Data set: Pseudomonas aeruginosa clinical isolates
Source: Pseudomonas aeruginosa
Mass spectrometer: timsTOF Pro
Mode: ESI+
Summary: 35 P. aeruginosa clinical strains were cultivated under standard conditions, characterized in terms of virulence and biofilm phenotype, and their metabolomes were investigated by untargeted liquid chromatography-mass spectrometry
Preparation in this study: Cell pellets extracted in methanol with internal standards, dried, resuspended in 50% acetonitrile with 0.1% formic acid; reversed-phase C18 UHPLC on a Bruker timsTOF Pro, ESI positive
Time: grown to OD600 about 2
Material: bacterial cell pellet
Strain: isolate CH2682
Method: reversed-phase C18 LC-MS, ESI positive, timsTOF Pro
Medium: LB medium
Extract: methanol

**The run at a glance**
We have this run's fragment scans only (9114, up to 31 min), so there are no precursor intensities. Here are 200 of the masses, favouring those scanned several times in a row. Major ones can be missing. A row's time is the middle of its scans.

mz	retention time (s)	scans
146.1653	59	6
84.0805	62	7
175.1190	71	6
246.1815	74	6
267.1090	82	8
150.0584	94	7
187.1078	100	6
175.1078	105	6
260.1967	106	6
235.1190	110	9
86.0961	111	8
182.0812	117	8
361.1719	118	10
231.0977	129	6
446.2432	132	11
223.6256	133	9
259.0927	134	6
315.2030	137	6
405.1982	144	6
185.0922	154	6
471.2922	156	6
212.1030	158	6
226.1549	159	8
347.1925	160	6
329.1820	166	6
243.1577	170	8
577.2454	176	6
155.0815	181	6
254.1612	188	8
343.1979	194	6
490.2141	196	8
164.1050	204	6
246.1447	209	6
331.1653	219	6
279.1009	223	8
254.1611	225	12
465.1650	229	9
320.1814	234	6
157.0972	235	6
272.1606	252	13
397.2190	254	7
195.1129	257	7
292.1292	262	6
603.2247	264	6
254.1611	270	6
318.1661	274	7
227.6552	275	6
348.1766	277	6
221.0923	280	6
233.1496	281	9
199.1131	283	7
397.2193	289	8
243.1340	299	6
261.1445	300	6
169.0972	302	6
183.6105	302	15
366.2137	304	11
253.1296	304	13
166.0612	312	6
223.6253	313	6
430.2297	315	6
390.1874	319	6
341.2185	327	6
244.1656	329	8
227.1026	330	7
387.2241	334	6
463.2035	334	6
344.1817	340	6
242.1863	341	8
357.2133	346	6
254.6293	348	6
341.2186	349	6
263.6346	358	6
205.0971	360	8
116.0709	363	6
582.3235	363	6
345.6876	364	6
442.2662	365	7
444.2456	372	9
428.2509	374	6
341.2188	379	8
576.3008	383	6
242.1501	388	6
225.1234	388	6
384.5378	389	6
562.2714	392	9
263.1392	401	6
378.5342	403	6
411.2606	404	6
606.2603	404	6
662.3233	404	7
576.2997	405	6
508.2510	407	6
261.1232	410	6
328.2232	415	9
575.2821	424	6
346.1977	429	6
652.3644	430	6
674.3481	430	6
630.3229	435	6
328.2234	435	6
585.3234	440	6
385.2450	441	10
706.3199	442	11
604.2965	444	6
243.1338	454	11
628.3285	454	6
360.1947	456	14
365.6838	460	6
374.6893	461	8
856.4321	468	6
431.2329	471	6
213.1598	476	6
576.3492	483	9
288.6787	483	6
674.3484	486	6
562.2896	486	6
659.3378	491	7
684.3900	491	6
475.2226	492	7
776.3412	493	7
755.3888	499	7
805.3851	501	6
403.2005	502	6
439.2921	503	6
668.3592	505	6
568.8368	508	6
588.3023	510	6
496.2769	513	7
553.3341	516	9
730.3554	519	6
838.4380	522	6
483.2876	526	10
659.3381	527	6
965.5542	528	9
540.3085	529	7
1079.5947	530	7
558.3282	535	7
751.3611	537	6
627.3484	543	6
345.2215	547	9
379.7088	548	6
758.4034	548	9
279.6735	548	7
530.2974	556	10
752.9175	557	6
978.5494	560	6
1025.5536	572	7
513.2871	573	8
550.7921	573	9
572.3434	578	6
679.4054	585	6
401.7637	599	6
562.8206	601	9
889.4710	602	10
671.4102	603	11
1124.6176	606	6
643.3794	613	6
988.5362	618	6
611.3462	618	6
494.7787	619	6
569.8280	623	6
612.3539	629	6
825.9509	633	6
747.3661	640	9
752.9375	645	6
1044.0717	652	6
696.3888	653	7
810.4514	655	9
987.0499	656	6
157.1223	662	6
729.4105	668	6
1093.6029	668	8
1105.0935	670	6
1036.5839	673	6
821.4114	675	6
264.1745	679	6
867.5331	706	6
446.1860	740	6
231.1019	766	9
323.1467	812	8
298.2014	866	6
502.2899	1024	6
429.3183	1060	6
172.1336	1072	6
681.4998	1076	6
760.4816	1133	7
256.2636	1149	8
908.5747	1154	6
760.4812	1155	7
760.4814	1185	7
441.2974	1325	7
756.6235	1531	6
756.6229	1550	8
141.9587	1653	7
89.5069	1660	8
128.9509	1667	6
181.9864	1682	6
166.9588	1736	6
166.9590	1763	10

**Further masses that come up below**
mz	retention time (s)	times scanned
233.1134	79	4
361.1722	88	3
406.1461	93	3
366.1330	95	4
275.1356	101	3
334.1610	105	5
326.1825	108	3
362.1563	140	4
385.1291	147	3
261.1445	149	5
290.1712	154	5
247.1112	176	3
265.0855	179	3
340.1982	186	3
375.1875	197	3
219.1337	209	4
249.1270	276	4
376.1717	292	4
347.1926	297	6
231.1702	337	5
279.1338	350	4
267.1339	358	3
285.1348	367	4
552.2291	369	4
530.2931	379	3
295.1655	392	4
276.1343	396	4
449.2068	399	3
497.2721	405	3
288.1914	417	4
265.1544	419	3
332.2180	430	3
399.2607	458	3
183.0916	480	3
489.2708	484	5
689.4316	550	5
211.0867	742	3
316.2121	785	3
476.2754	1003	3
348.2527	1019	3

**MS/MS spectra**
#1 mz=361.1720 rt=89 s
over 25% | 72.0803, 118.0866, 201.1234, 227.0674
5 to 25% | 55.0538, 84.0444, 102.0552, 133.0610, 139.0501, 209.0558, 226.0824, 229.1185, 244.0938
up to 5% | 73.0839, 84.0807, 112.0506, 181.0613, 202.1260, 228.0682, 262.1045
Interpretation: [M+H]+ of C14H24N4O7; a weak lead is Val-Glu-Asn, CC(C)C(N)C(=O)NC(CCC(=O)O)C(=O)NC(CC(N)=O)C(=O)O or something close to it.
Candidates for C14H24N4O7 [M+H]+, with the chance of each:
- Val-Glu-Asn, CC(C)C(N)C(=O)NC(CCC(=O)O)C(=O)NC(CC(N)=O)C(=O)O, p=0.16
- something else, p=0.84

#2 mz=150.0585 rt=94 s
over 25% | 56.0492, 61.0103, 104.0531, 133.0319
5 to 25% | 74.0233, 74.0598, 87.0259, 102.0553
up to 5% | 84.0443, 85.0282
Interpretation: Losses: H3N (ammonia) to 133.0319, CH2O2 (formic acid (or H2O + CO)) to 104.0531, CH4S (methanethiol) to 102.0553. Level 2: Methionine | C5H11NO2S | [M+H]+ | O=C(O)C(N)CCSC. (Organic acids and derivatives > Carboxylic acids and derivatives)

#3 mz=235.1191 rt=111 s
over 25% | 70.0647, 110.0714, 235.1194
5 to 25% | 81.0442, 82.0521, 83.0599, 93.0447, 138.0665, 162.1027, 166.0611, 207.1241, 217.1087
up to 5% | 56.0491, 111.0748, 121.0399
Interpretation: [M+H]+ of Cyclo(his-pro) (C11H14N4O2); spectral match. O=C1NC(Cc2cnc[nH]2)C(=O)N2CCCC12. Belongs to Carboxylic acids and derivatives.

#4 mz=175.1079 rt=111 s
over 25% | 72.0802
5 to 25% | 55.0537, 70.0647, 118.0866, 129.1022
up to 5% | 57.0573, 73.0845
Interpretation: Assigned product ions: 118.0866 C5H12NO2+, 72.0802 C4H10N+, 55.0537 C4H7+. C7H14N2O3, seen as [M+H]+. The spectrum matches Gly-Val, CC(C)C(NC(=O)CN)C(=O)O (MSI level 2). Belongs to Organic acids and derivatives / Carboxylic acids and derivatives.

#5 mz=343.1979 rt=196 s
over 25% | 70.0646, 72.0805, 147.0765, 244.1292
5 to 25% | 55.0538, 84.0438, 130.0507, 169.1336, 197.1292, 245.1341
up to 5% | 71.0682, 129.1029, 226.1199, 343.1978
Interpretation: [M+H]+ of C15H26N4O5; a weak lead is Val-Pro-Gln, CC(C)C(N)C(=O)N1CCCC1C(=O)NC(CCC(N)=O)C(=O)O or something close to it. Class: Carboxylic acids and derivatives.

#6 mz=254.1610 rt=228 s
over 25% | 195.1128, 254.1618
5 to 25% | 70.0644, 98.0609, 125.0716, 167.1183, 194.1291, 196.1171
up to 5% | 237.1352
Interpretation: [M+H]+ of C11H19N5O2; a weak lead is Verpacamide A, NC(N)=NCCCC1NC(=O)C2CCCN2C1=O or something close to it. Class: Carboxylic acids and derivatives.

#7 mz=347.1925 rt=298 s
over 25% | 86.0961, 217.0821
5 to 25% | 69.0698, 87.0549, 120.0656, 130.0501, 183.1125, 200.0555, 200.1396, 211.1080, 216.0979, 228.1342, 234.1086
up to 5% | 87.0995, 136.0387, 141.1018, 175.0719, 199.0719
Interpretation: Assigned ions: 217.0821 C8H13N2O5+, 86.0961 C5H12N+. [M+H]+ of C14H26N4O6; a weak lead is Ile-Asn-Thr, CCC(C)C(N)C(=O)NC(CC(N)=O)C(=O)NC(C(=O)O)C(C)O or something close to it. Class: Polypeptides.
Candidates for C14H26N4O6 [M+H]+, with the chance of each:
- Ile-Asn-Thr, CCC(C)C(N)C(=O)NC(CC(N)=O)C(=O)NC(C(=O)O)C(C)O, p=0.42
- Leu-Asn-Thr, CC(C)CC(N)C(=O)NC(CC(N)=O)C(=O)NC(C(=O)O)C(C)O, p=0.07
- something else, p=0.51

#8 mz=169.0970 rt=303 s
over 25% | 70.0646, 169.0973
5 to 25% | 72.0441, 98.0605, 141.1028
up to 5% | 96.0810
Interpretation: Assigned product ions: 98.0605 C5H8NO+, 72.0441 C3H6NO+, 70.0646 C4H8N+. [M+H]+ of C8H12N2O2, probably Cyclo(-Ala-Pro), CC1N=C(O)C2CCCN2C1=O. Class: Carboxylic acids and derivatives.
Candidates for C8H12N2O2 [M+H]+, with the chance of each:
- Cyclo(-Ala-Pro), CC1N=C(O)C2CCCN2C1=O, p=0.71
- something else, p=0.29

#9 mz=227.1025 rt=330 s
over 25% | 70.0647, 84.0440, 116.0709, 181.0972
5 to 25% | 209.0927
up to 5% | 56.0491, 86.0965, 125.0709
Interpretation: Neutral losses: H2O (water) to 209.0927, CH2O2 (formic acid (or H2O + CO)) to 181.0972. Characteristic ions: 70.0647 pyrrolinium (proline/pyrrolidine immonium). Putatively PyroGlu-Pro (C10H14N2O4, [M+H]+): O=C1CCC(C(=O)N2CCCC2C(=O)O)N1. Belongs to Organic acids and derivatives > Carboxylic acids and derivatives.

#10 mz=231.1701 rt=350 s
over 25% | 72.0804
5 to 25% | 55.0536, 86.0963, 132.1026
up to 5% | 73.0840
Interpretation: [M+H]+ of C11H22N2O3; a weak lead is Valylleucine, CC(C)CC(NC(=O)C(N)C(C)C)C(=O)O or something close to it. Class: Carboxylic acids and derivatives.

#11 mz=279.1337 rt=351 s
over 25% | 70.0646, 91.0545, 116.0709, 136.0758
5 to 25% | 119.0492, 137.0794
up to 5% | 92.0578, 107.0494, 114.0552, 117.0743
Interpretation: Marker ions: 136.0758 tyrosine immonium, 91.0545 benzyl/tropylium, 70.0646 pyrrolinium (proline/pyrrolidine immonium). Neutral formula C14H18N2O4 ([M+H]+); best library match tyrosyl-proline, SMILES NC(Cc1ccc(O)cc1)C(=O)N1CCCC1C(=O)O. (Organic acids and derivatives > Carboxylic acids and derivatives)

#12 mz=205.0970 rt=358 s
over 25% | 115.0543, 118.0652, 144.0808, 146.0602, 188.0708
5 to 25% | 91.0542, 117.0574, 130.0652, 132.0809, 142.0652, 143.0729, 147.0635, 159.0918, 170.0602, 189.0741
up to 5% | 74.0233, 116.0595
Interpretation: Tryptophan, C11H12N2O2, [M+H]+, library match (level 2). SMILES NC(Cc1c[nH]c2ccccc12)C(=O)O. (Indoles and derivatives)

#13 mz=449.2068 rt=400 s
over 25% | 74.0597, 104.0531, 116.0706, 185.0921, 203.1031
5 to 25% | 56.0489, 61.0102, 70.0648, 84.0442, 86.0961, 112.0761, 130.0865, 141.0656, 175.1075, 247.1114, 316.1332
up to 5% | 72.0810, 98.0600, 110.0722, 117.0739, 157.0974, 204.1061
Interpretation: [M+H]+ of C18H32N4O7S; a weak lead is CSCCC(NC(=O)C(NC(=O)C(N)C(C)O)C(C)O)C(=O)N1CCCC1C(=O)O or something close to it. Class: Carboxylic acids and derivatives.

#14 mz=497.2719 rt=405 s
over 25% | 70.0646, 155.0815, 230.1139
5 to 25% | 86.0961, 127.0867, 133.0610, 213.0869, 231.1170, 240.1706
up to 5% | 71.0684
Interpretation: Fragments: 230.1139 C9H16N3O4+, 155.0815 C7H11N2O2+, 70.0646 C4H8N+. [M+H]+ of C22H36N6O7; a weak lead is CCC(C)C(NC(=O)C1CCCN1C(=O)CN)C(=O)N1CCCC1C(=O)NC(CC(N)=O)C(=O)O or something close to it. Class: Polypeptides.
Candidates for C22H36N6O7 [M+H]+, with the chance of each:
- CCC(C)C(NC(=O)C1CCCN1C(=O)CN)C(=O)N1CCCC1C(=O)NC(CC(N)=O)C(=O)O, p=0.20
- CC(C)CC(NC(=O)C1CCCN1C(=O)CN)C(=O)N1CCCC1C(=O)NC(CC(N)=O)C(=O)O (in silico), p=0.06
- something else, p=0.74

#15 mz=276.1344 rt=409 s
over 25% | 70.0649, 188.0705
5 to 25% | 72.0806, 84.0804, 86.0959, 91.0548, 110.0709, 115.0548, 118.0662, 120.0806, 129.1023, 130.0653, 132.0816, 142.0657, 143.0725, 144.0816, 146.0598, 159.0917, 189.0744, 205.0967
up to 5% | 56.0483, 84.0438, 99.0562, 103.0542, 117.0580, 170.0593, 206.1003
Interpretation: [M+H]+ of C14H17N3O3; probably Alanyl-tryptophan, CC(N)C(=O)NC(Cc1c[nH]c2ccccc12)C(=O)O or a near isomer. Class: Carboxylic acids and derivatives.

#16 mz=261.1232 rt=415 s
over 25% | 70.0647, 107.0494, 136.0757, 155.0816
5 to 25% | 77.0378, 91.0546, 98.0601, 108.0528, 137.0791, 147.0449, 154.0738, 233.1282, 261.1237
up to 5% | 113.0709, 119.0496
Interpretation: [M+H]+ of cyclo(tyrosyl-prolyl) (C14H16N2O3); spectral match. O=C1C(Cc2ccc(O)cc2)N=C(O)C2CCCN12. Belongs to Carboxylic acids and derivatives.

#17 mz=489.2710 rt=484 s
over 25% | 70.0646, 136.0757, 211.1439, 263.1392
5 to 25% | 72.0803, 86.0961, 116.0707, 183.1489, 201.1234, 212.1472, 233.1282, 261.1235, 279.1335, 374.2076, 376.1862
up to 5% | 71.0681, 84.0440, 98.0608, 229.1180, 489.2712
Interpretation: Peaks explained: 263.1392 C14H19N2O3+, 211.1439 C11H19N2O2+, 136.0757 C8H10NO+, 70.0646 C4H8N+. [M+H]+ of C25H36N4O6; a weak lead is CC(C)CC(N)C(=O)N1CCCC1C(=O)NC(Cc1ccc(O)cc1)C(=O)N1CCCC1C(=O)O or something close to it. Class: Polypeptides.

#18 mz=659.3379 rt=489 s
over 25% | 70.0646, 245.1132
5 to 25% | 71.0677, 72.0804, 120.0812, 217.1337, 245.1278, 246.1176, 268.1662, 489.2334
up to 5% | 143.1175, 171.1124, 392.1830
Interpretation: Peaks explained: 489.2334 C24H33N4O7+, 245.1278 C14H17N2O2+, 245.1132 C10H17N2O5+, 217.1337 C13H17N2O+, 72.0804 C4H10N+, 70.0646 C4H8N+. [M+H]+ of C32H46N6O9; probably CC(NC(=O)C(N)C(C)C)C(=O)N1CCCC1C(=O)NC(Cc1ccccc1)C(=O)N1CCCC1C(=O)NC(CCC(=O)O)C(=O)O or a near isomer. Class: Carboxylic acids and derivatives.

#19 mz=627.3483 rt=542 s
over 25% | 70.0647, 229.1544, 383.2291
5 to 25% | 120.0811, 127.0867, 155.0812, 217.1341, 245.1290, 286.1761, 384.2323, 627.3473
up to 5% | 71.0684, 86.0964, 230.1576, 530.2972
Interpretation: Assigned ions: 383.2291 C18H31N4O5+, 70.0647 C4H8N+. [M+H]+ of C32H46N6O7; probably Isoleucine, L-prolyl-phenylalanyl-prolylglycyl-prolyl-, CCC(C)C(NC(=O)C1CCCN1C(=O)CNC(=O)C1CCCN1C(=O)C(Cc1ccccc1)NC(=O)C1CCCN1)C(=O)O or a near isomer. Class: Polypeptides.

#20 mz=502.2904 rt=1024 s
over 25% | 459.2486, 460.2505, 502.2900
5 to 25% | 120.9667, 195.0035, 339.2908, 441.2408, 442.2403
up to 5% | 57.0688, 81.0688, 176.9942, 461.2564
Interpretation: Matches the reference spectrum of LPE 18:1: C23H46NO7P, ion [M+Na]+. Compound class: lysophosphatidylethanolamine.

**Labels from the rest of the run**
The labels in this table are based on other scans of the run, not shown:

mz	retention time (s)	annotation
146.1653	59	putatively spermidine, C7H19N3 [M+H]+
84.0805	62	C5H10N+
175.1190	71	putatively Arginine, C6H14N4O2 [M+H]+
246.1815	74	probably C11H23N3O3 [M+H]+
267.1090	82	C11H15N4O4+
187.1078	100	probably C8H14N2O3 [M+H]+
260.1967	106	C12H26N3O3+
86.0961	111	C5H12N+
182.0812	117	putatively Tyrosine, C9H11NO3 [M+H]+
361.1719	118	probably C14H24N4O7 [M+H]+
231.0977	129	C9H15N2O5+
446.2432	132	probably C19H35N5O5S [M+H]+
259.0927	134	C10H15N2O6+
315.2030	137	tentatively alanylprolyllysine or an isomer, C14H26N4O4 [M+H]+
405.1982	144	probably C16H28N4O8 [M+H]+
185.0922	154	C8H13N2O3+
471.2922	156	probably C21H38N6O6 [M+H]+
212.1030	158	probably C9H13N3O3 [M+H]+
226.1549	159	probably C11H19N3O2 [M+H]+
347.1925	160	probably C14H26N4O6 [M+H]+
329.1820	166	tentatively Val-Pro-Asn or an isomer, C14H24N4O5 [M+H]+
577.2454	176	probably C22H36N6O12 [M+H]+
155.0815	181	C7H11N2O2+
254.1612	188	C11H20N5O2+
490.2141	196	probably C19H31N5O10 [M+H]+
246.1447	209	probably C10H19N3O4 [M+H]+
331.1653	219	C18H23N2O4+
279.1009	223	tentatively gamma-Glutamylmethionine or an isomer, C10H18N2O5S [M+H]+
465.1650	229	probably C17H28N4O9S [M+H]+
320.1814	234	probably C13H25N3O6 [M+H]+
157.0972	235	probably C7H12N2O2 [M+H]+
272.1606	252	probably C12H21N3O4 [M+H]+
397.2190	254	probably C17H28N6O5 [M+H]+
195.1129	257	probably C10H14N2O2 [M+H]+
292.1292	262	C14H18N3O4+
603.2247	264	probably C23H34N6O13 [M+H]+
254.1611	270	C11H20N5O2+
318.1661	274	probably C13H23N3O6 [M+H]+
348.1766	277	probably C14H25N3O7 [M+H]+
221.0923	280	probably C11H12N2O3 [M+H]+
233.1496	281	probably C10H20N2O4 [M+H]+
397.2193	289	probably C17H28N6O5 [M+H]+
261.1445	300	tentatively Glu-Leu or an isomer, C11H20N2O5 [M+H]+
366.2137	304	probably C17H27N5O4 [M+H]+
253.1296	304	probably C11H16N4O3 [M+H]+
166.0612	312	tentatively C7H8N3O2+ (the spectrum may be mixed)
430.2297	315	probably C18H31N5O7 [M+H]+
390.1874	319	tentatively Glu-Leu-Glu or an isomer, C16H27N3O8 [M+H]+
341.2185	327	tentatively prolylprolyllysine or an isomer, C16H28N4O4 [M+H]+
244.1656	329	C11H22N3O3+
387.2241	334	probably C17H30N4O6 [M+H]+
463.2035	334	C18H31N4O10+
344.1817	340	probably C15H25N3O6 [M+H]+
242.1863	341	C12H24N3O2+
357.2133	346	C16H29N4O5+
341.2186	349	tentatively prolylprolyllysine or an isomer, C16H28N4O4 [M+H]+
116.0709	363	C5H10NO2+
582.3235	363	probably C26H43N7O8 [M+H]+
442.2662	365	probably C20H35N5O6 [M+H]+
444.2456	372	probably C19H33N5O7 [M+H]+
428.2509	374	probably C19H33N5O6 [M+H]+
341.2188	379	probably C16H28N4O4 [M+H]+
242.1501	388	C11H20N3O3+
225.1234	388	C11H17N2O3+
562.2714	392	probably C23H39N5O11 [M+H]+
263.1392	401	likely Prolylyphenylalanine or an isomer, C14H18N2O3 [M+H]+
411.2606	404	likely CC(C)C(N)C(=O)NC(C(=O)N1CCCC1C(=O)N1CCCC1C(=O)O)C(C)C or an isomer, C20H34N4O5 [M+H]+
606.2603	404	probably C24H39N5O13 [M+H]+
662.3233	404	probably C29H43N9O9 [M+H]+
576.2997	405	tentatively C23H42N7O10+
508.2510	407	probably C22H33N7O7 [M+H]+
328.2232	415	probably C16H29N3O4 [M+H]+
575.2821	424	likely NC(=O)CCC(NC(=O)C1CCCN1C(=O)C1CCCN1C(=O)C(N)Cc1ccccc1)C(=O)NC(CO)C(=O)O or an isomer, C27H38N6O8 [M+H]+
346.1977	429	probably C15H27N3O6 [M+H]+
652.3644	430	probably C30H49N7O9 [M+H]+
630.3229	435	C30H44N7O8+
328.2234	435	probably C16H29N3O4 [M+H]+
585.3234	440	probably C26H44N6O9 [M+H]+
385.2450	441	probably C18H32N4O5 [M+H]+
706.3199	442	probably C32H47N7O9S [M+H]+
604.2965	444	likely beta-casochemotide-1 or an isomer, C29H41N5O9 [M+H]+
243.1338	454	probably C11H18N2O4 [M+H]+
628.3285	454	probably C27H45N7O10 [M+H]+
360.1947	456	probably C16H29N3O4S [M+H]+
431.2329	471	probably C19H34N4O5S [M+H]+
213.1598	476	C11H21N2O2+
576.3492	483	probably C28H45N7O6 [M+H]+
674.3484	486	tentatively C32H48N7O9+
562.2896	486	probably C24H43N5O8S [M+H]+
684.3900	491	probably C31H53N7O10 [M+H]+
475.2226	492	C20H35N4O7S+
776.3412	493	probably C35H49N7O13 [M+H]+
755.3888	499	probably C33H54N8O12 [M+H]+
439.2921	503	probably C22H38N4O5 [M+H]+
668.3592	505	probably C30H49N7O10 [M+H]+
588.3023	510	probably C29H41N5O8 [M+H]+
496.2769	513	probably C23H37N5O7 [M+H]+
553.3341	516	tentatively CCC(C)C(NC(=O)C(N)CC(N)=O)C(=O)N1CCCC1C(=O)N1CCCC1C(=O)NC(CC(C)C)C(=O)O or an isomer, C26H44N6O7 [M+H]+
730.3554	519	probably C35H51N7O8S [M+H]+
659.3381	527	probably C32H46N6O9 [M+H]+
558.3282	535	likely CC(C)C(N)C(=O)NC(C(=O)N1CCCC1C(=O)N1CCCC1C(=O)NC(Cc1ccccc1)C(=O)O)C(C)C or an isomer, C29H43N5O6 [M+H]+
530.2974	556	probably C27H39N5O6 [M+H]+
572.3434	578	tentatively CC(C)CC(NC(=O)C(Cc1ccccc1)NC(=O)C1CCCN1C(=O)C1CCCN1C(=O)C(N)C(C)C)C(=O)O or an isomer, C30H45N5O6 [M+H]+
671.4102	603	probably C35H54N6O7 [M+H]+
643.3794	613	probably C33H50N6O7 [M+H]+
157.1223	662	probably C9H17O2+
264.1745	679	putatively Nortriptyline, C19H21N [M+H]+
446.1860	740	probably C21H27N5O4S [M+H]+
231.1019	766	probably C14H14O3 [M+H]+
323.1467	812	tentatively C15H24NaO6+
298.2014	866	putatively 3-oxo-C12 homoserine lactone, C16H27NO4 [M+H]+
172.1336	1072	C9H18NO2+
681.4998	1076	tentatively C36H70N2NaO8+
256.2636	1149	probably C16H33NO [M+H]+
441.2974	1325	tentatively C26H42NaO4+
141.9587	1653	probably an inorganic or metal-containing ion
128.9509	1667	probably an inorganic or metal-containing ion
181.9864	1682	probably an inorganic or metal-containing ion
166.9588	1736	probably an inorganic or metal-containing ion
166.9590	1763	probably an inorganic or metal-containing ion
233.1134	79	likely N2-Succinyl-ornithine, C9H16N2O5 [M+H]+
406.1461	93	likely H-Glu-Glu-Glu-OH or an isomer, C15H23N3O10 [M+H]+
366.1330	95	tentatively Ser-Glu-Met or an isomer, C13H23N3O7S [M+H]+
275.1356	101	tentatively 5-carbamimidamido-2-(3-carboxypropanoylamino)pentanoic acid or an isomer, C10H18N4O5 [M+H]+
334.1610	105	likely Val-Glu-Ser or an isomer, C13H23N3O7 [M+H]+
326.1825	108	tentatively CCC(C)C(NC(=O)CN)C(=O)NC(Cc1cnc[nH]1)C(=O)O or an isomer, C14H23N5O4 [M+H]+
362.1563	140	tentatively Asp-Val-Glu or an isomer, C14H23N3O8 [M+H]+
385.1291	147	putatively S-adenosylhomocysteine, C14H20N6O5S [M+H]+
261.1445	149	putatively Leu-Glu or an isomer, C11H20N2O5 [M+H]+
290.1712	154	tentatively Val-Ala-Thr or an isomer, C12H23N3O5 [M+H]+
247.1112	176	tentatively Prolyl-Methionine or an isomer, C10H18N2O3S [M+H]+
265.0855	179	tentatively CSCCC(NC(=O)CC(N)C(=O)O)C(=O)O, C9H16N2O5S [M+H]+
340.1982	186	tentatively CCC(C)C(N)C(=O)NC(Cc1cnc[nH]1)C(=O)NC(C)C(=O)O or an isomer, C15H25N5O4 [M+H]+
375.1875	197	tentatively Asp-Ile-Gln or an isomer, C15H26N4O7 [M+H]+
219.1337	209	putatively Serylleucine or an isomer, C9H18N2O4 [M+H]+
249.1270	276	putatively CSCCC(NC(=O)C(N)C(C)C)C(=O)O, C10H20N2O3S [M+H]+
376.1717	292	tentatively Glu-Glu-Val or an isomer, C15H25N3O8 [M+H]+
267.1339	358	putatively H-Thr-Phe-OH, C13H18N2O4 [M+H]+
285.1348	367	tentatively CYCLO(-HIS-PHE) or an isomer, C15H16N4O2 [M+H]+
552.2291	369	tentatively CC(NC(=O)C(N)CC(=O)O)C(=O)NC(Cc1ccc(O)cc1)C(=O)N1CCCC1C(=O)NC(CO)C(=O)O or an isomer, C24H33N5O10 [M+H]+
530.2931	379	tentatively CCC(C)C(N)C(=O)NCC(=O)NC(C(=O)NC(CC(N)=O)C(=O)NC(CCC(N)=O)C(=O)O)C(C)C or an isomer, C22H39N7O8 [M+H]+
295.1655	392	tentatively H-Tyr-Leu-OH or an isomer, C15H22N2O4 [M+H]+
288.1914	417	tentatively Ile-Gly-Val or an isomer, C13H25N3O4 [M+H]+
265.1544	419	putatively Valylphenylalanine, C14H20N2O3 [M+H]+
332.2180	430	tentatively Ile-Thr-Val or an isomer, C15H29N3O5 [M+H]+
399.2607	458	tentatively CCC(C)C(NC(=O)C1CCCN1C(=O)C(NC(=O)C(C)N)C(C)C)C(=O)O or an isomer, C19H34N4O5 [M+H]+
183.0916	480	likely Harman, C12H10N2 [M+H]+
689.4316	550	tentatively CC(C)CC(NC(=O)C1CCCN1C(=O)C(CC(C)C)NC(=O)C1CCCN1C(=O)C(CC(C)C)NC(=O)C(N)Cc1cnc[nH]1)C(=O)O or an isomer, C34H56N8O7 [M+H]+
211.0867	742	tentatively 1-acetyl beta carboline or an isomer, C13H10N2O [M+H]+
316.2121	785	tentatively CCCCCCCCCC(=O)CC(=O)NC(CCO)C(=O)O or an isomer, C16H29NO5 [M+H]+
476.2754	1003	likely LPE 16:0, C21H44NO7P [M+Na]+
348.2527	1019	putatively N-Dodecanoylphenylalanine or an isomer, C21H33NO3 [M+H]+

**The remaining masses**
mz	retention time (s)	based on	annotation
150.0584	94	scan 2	putatively Methionine, C5H11NO2S [M+H]+
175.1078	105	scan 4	putatively Gly-Val, C7H14N2O3 [M+H]+
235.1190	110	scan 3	putatively Cyclo(his-pro), C11H14N4O2 [M+H]+
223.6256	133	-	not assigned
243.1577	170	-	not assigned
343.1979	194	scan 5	tentatively Val-Pro-Gln or an isomer, C15H26N4O5 [M+H]+
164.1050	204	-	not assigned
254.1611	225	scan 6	tentatively Verpacamide A or an isomer, C11H19N5O2 [M+H]+
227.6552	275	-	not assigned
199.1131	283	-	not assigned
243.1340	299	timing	probably [M+H-H2O]+ of the molecule that gives 261.1445 (tentatively Glu-Leu or an isomer)
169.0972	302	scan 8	likely Cyclo(-Ala-Pro), C8H12N2O2 [M+H]+
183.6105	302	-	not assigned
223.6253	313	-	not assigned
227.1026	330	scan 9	putatively PyroGlu-Pro, C10H14N2O4 [M+H]+
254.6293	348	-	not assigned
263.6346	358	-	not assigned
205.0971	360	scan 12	putatively Tryptophan, C11H12N2O2 [M+H]+
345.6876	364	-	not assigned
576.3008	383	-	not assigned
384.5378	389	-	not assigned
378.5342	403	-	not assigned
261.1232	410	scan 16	putatively cyclo(tyrosyl-prolyl), C14H16N2O3 [M+H]+
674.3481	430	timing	probably [M+Na]+ of the molecule that gives 652.3644 (C30H49N7O9)
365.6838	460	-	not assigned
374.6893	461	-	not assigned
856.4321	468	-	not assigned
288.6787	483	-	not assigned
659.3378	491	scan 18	likely CC(NC(=O)C(N)C(C)C)C(=O)N1CCCC1C(=O)NC(Cc1ccccc1)C(=O)N1CCCC1C(=O)NC(CCC(=O)O)C(=O)O or an isomer, C32H46N6O9 [M+H]+
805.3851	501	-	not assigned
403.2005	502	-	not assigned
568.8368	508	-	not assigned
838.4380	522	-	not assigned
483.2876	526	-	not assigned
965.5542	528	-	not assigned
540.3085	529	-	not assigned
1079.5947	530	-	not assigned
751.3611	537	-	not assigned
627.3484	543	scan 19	likely Isoleucine, L-prolyl-phenylalanyl-prolylglycyl-prolyl- or an isomer, C32H46N6O7 [M+H]+
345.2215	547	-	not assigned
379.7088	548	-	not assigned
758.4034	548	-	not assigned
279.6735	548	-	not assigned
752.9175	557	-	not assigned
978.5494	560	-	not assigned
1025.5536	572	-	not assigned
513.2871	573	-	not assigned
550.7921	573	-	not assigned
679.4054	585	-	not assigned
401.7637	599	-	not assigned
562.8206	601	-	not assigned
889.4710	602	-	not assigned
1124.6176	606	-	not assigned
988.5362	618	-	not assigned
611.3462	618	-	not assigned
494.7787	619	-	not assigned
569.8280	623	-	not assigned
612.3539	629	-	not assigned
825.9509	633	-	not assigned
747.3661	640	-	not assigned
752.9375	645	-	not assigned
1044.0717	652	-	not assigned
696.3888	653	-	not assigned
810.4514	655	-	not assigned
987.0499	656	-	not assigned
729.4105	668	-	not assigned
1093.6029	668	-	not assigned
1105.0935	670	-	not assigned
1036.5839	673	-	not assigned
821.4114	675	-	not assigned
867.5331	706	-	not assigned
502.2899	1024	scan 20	putatively LPE 18:1, C23H46NO7P [M+Na]+
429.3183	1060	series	probably an ethoxylated polymer, one of a series with steps of C2H4O
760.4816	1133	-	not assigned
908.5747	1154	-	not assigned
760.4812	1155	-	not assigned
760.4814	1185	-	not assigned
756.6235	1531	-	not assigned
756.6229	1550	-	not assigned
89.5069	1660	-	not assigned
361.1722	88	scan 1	tentatively Val-Glu-Asn or an isomer, C14H24N4O7 [M+H]+
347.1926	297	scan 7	tentatively Ile-Asn-Thr or an isomer, C14H26N4O6 [M+H]+
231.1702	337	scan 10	tentatively Valylleucine or an isomer, C11H22N2O3 [M+H]+
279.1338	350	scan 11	putatively tyrosyl-proline, C14H18N2O4 [M+H]+
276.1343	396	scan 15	likely Alanyl-tryptophan or an isomer, C14H17N3O3 [M+H]+
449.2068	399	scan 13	tentatively CSCCC(NC(=O)C(NC(=O)C(N)C(C)O)C(C)O)C(=O)N1CCCC1C(=O)O or an isomer, C18H32N4O7S [M+H]+
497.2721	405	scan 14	tentatively CCC(C)C(NC(=O)C1CCCN1C(=O)CN)C(=O)N1CCCC1C(=O)NC(CC(N)=O)C(=O)O or an isomer, C22H36N6O7 [M+H]+
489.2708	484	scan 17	tentatively CC(C)CC(N)C(=O)N1CCCC1C(=O)NC(Cc1ccc(O)cc1)C(=O)N1CCCC1C(=O)O or an isomer, C25H36N4O6 [M+H]+

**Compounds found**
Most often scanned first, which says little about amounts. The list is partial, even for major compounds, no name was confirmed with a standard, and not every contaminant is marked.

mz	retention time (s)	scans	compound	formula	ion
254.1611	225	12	tentatively Verpacamide A or an isomer	C11H19N5O2	[M+H]+
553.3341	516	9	tentatively CCC(C)C(NC(=O)C(N)CC(N)=O)C(=O)N1CCCC1C(=O)N1CCCC1C(=O)NC(CC(C)C)C(=O)O or an isomer	C26H44N6O7	[M+H]+
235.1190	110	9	putatively Cyclo(his-pro)	C11H14N4O2	[M+H]+
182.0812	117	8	putatively Tyrosine	C9H11NO3	[M+H]+
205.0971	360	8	putatively Tryptophan	C11H12N2O2	[M+H]+
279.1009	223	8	tentatively gamma-Glutamylmethionine or an isomer	C10H18N2O5S	[M+H]+
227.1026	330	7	putatively PyroGlu-Pro	C10H14N2O4	[M+H]+
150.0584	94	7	putatively Methionine	C5H11NO2S	[M+H]+
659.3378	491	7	likely CC(NC(=O)C(N)C(C)C)C(=O)N1CCCC1C(=O)NC(Cc1ccccc1)C(=O)N1CCCC1C(=O)NC(CCC(=O)O)C(=O)O or an isomer	C32H46N6O9	[M+H]+
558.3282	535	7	likely CC(C)C(N)C(=O)NC(C(=O)N1CCCC1C(=O)N1CCCC1C(=O)NC(Cc1ccccc1)C(=O)O)C(C)C or an isomer	C29H43N5O6	[M+H]+
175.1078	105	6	putatively Gly-Val	C7H14N2O3	[M+H]+
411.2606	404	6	likely CC(C)C(N)C(=O)NC(C(=O)N1CCCC1C(=O)N1CCCC1C(=O)O)C(C)C or an isomer	C20H34N4O5	[M+H]+
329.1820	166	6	tentatively Val-Pro-Asn or an isomer	C14H24N4O5	[M+H]+
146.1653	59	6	putatively spermidine	C7H19N3	[M+H]+
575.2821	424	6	likely NC(=O)CCC(NC(=O)C1CCCN1C(=O)C1CCCN1C(=O)C(N)Cc1ccccc1)C(=O)NC(CO)C(=O)O or an isomer	C27H38N6O8	[M+H]+
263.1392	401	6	likely Prolylyphenylalanine or an isomer	C14H18N2O3	[M+H]+
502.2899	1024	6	putatively LPE 18:1	C23H46NO7P	[M+Na]+
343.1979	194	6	tentatively Val-Pro-Gln or an isomer	C15H26N4O5	[M+H]+
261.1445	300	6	tentatively Glu-Leu or an isomer	C11H20N2O5	[M+H]+
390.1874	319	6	tentatively Glu-Leu-Glu or an isomer	C16H27N3O8	[M+H]+
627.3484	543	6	likely Isoleucine, L-prolyl-phenylalanyl-prolylglycyl-prolyl- or an isomer	C32H46N6O7	[M+H]+
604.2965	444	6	likely beta-casochemotide-1 or an isomer	C29H41N5O9	[M+H]+
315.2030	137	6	tentatively alanylprolyllysine or an isomer	C14H26N4O4	[M+H]+
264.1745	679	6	putatively Nortriptyline	C19H21N	[M+H]+
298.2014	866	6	putatively 3-oxo-C12 homoserine lactone	C16H27NO4	[M+H]+
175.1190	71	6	putatively Arginine	C6H14N4O2	[M+H]+
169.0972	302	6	likely Cyclo(-Ala-Pro)	C8H12N2O2	[M+H]+
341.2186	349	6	tentatively prolylprolyllysine or an isomer	C16H28N4O4	[M+H]+
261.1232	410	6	putatively cyclo(tyrosyl-prolyl)	C14H16N2O3	[M+H]+
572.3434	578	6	tentatively CC(C)CC(NC(=O)C(Cc1ccccc1)NC(=O)C1CCCN1C(=O)C1CCCN1C(=O)C(N)C(C)C)C(=O)O or an isomer	C30H45N5O6	[M+H]+
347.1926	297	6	tentatively Ile-Asn-Thr or an isomer	C14H26N4O6	[M+H]+
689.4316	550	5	tentatively CC(C)CC(NC(=O)C1CCCN1C(=O)C(CC(C)C)NC(=O)C1CCCN1C(=O)C(CC(C)C)NC(=O)C(N)Cc1cnc[nH]1)C(=O)O or an isomer	C34H56N8O7	[M+H]+
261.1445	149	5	putatively Leu-Glu or an isomer	C11H20N2O5	[M+H]+
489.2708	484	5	tentatively CC(C)CC(N)C(=O)N1CCCC1C(=O)NC(Cc1ccc(O)cc1)C(=O)N1CCCC1C(=O)O or an isomer	C25H36N4O6	[M+H]+
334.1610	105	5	likely Val-Glu-Ser or an isomer	C13H23N3O7	[M+H]+
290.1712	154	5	tentatively Val-Ala-Thr or an isomer	C12H23N3O5	[M+H]+
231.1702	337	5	tentatively Valylleucine or an isomer	C11H22N2O3	[M+H]+
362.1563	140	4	tentatively Asp-Val-Glu or an isomer	C14H23N3O8	[M+H]+
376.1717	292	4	tentatively Glu-Glu-Val or an isomer	C15H25N3O8	[M+H]+
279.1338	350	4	putatively tyrosyl-proline	C14H18N2O4	[M+H]+
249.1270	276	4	putatively CSCCC(NC(=O)C(N)C(C)C)C(=O)O	C10H20N2O3S	[M+H]+
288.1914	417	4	tentatively Ile-Gly-Val or an isomer	C13H25N3O4	[M+H]+
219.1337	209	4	putatively Serylleucine or an isomer	C9H18N2O4	[M+H]+
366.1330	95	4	tentatively Ser-Glu-Met or an isomer	C13H23N3O7S	[M+H]+
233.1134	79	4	likely N2-Succinyl-ornithine	C9H16N2O5	[M+H]+
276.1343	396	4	likely Alanyl-tryptophan or an isomer	C14H17N3O3	[M+H]+
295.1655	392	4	tentatively H-Tyr-Leu-OH or an isomer	C15H22N2O4	[M+H]+
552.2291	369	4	tentatively CC(NC(=O)C(N)CC(=O)O)C(=O)NC(Cc1ccc(O)cc1)C(=O)N1CCCC1C(=O)NC(CO)C(=O)O or an isomer	C24H33N5O10	[M+H]+
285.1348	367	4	tentatively CYCLO(-HIS-PHE) or an isomer	C15H16N4O2	[M+H]+
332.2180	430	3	tentatively Ile-Thr-Val or an isomer	C15H29N3O5	[M+H]+
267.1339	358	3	putatively H-Thr-Phe-OH	C13H18N2O4	[M+H]+
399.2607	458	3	tentatively CCC(C)C(NC(=O)C1CCCN1C(=O)C(NC(=O)C(C)N)C(C)C)C(=O)O or an isomer	C19H34N4O5	[M+H]+
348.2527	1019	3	putatively N-Dodecanoylphenylalanine or an isomer	C21H33NO3	[M+H]+
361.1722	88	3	tentatively Val-Glu-Asn or an isomer	C14H24N4O7	[M+H]+
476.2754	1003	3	likely LPE 16:0	C21H44NO7P	[M+Na]+
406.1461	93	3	likely H-Glu-Glu-Glu-OH or an isomer	C15H23N3O10	[M+H]+
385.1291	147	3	putatively S-adenosylhomocysteine	C14H20N6O5S	[M+H]+
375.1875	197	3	tentatively Asp-Ile-Gln or an isomer	C15H26N4O7	[M+H]+
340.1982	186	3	tentatively CCC(C)C(N)C(=O)NC(Cc1cnc[nH]1)C(=O)NC(C)C(=O)O or an isomer	C15H25N5O4	[M+H]+
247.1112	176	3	tentatively Prolyl-Methionine or an isomer	C10H18N2O3S	[M+H]+
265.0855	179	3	tentatively CSCCC(NC(=O)CC(N)C(=O)O)C(=O)O	C9H16N2O5S	[M+H]+
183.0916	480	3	likely Harman	C12H10N2	[M+H]+
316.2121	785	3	tentatively CCCCCCCCCC(=O)CC(=O)NC(CCO)C(=O)O or an isomer	C16H29NO5	[M+H]+
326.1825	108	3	tentatively CCC(C)C(NC(=O)CN)C(=O)NC(Cc1cnc[nH]1)C(=O)O or an isomer	C14H23N5O4	[M+H]+
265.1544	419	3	putatively Valylphenylalanine	C14H20N2O3	[M+H]+
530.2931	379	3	tentatively CCC(C)C(N)C(=O)NCC(=O)NC(C(=O)NC(CC(N)=O)C(=O)NC(CCC(N)=O)C(=O)O)C(C)C or an isomer	C22H39N7O8	[M+H]+
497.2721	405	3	tentatively CCC(C)C(NC(=O)C1CCCN1C(=O)CN)C(=O)N1CCCC1C(=O)NC(CC(N)=O)C(=O)O or an isomer	C22H36N6O7	[M+H]+
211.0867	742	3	tentatively 1-acetyl beta carboline or an isomer	C13H10N2O	[M+H]+
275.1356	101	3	tentatively 5-carbamimidamido-2-(3-carboxypropanoylamino)pentanoic acid or an isomer	C10H18N4O5	[M+H]+
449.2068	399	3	tentatively CSCCC(NC(=O)C(NC(=O)C(N)C(C)O)C(C)O)C(=O)N1CCCC1C(=O)O or an isomer	C18H32N4O7S	[M+H]+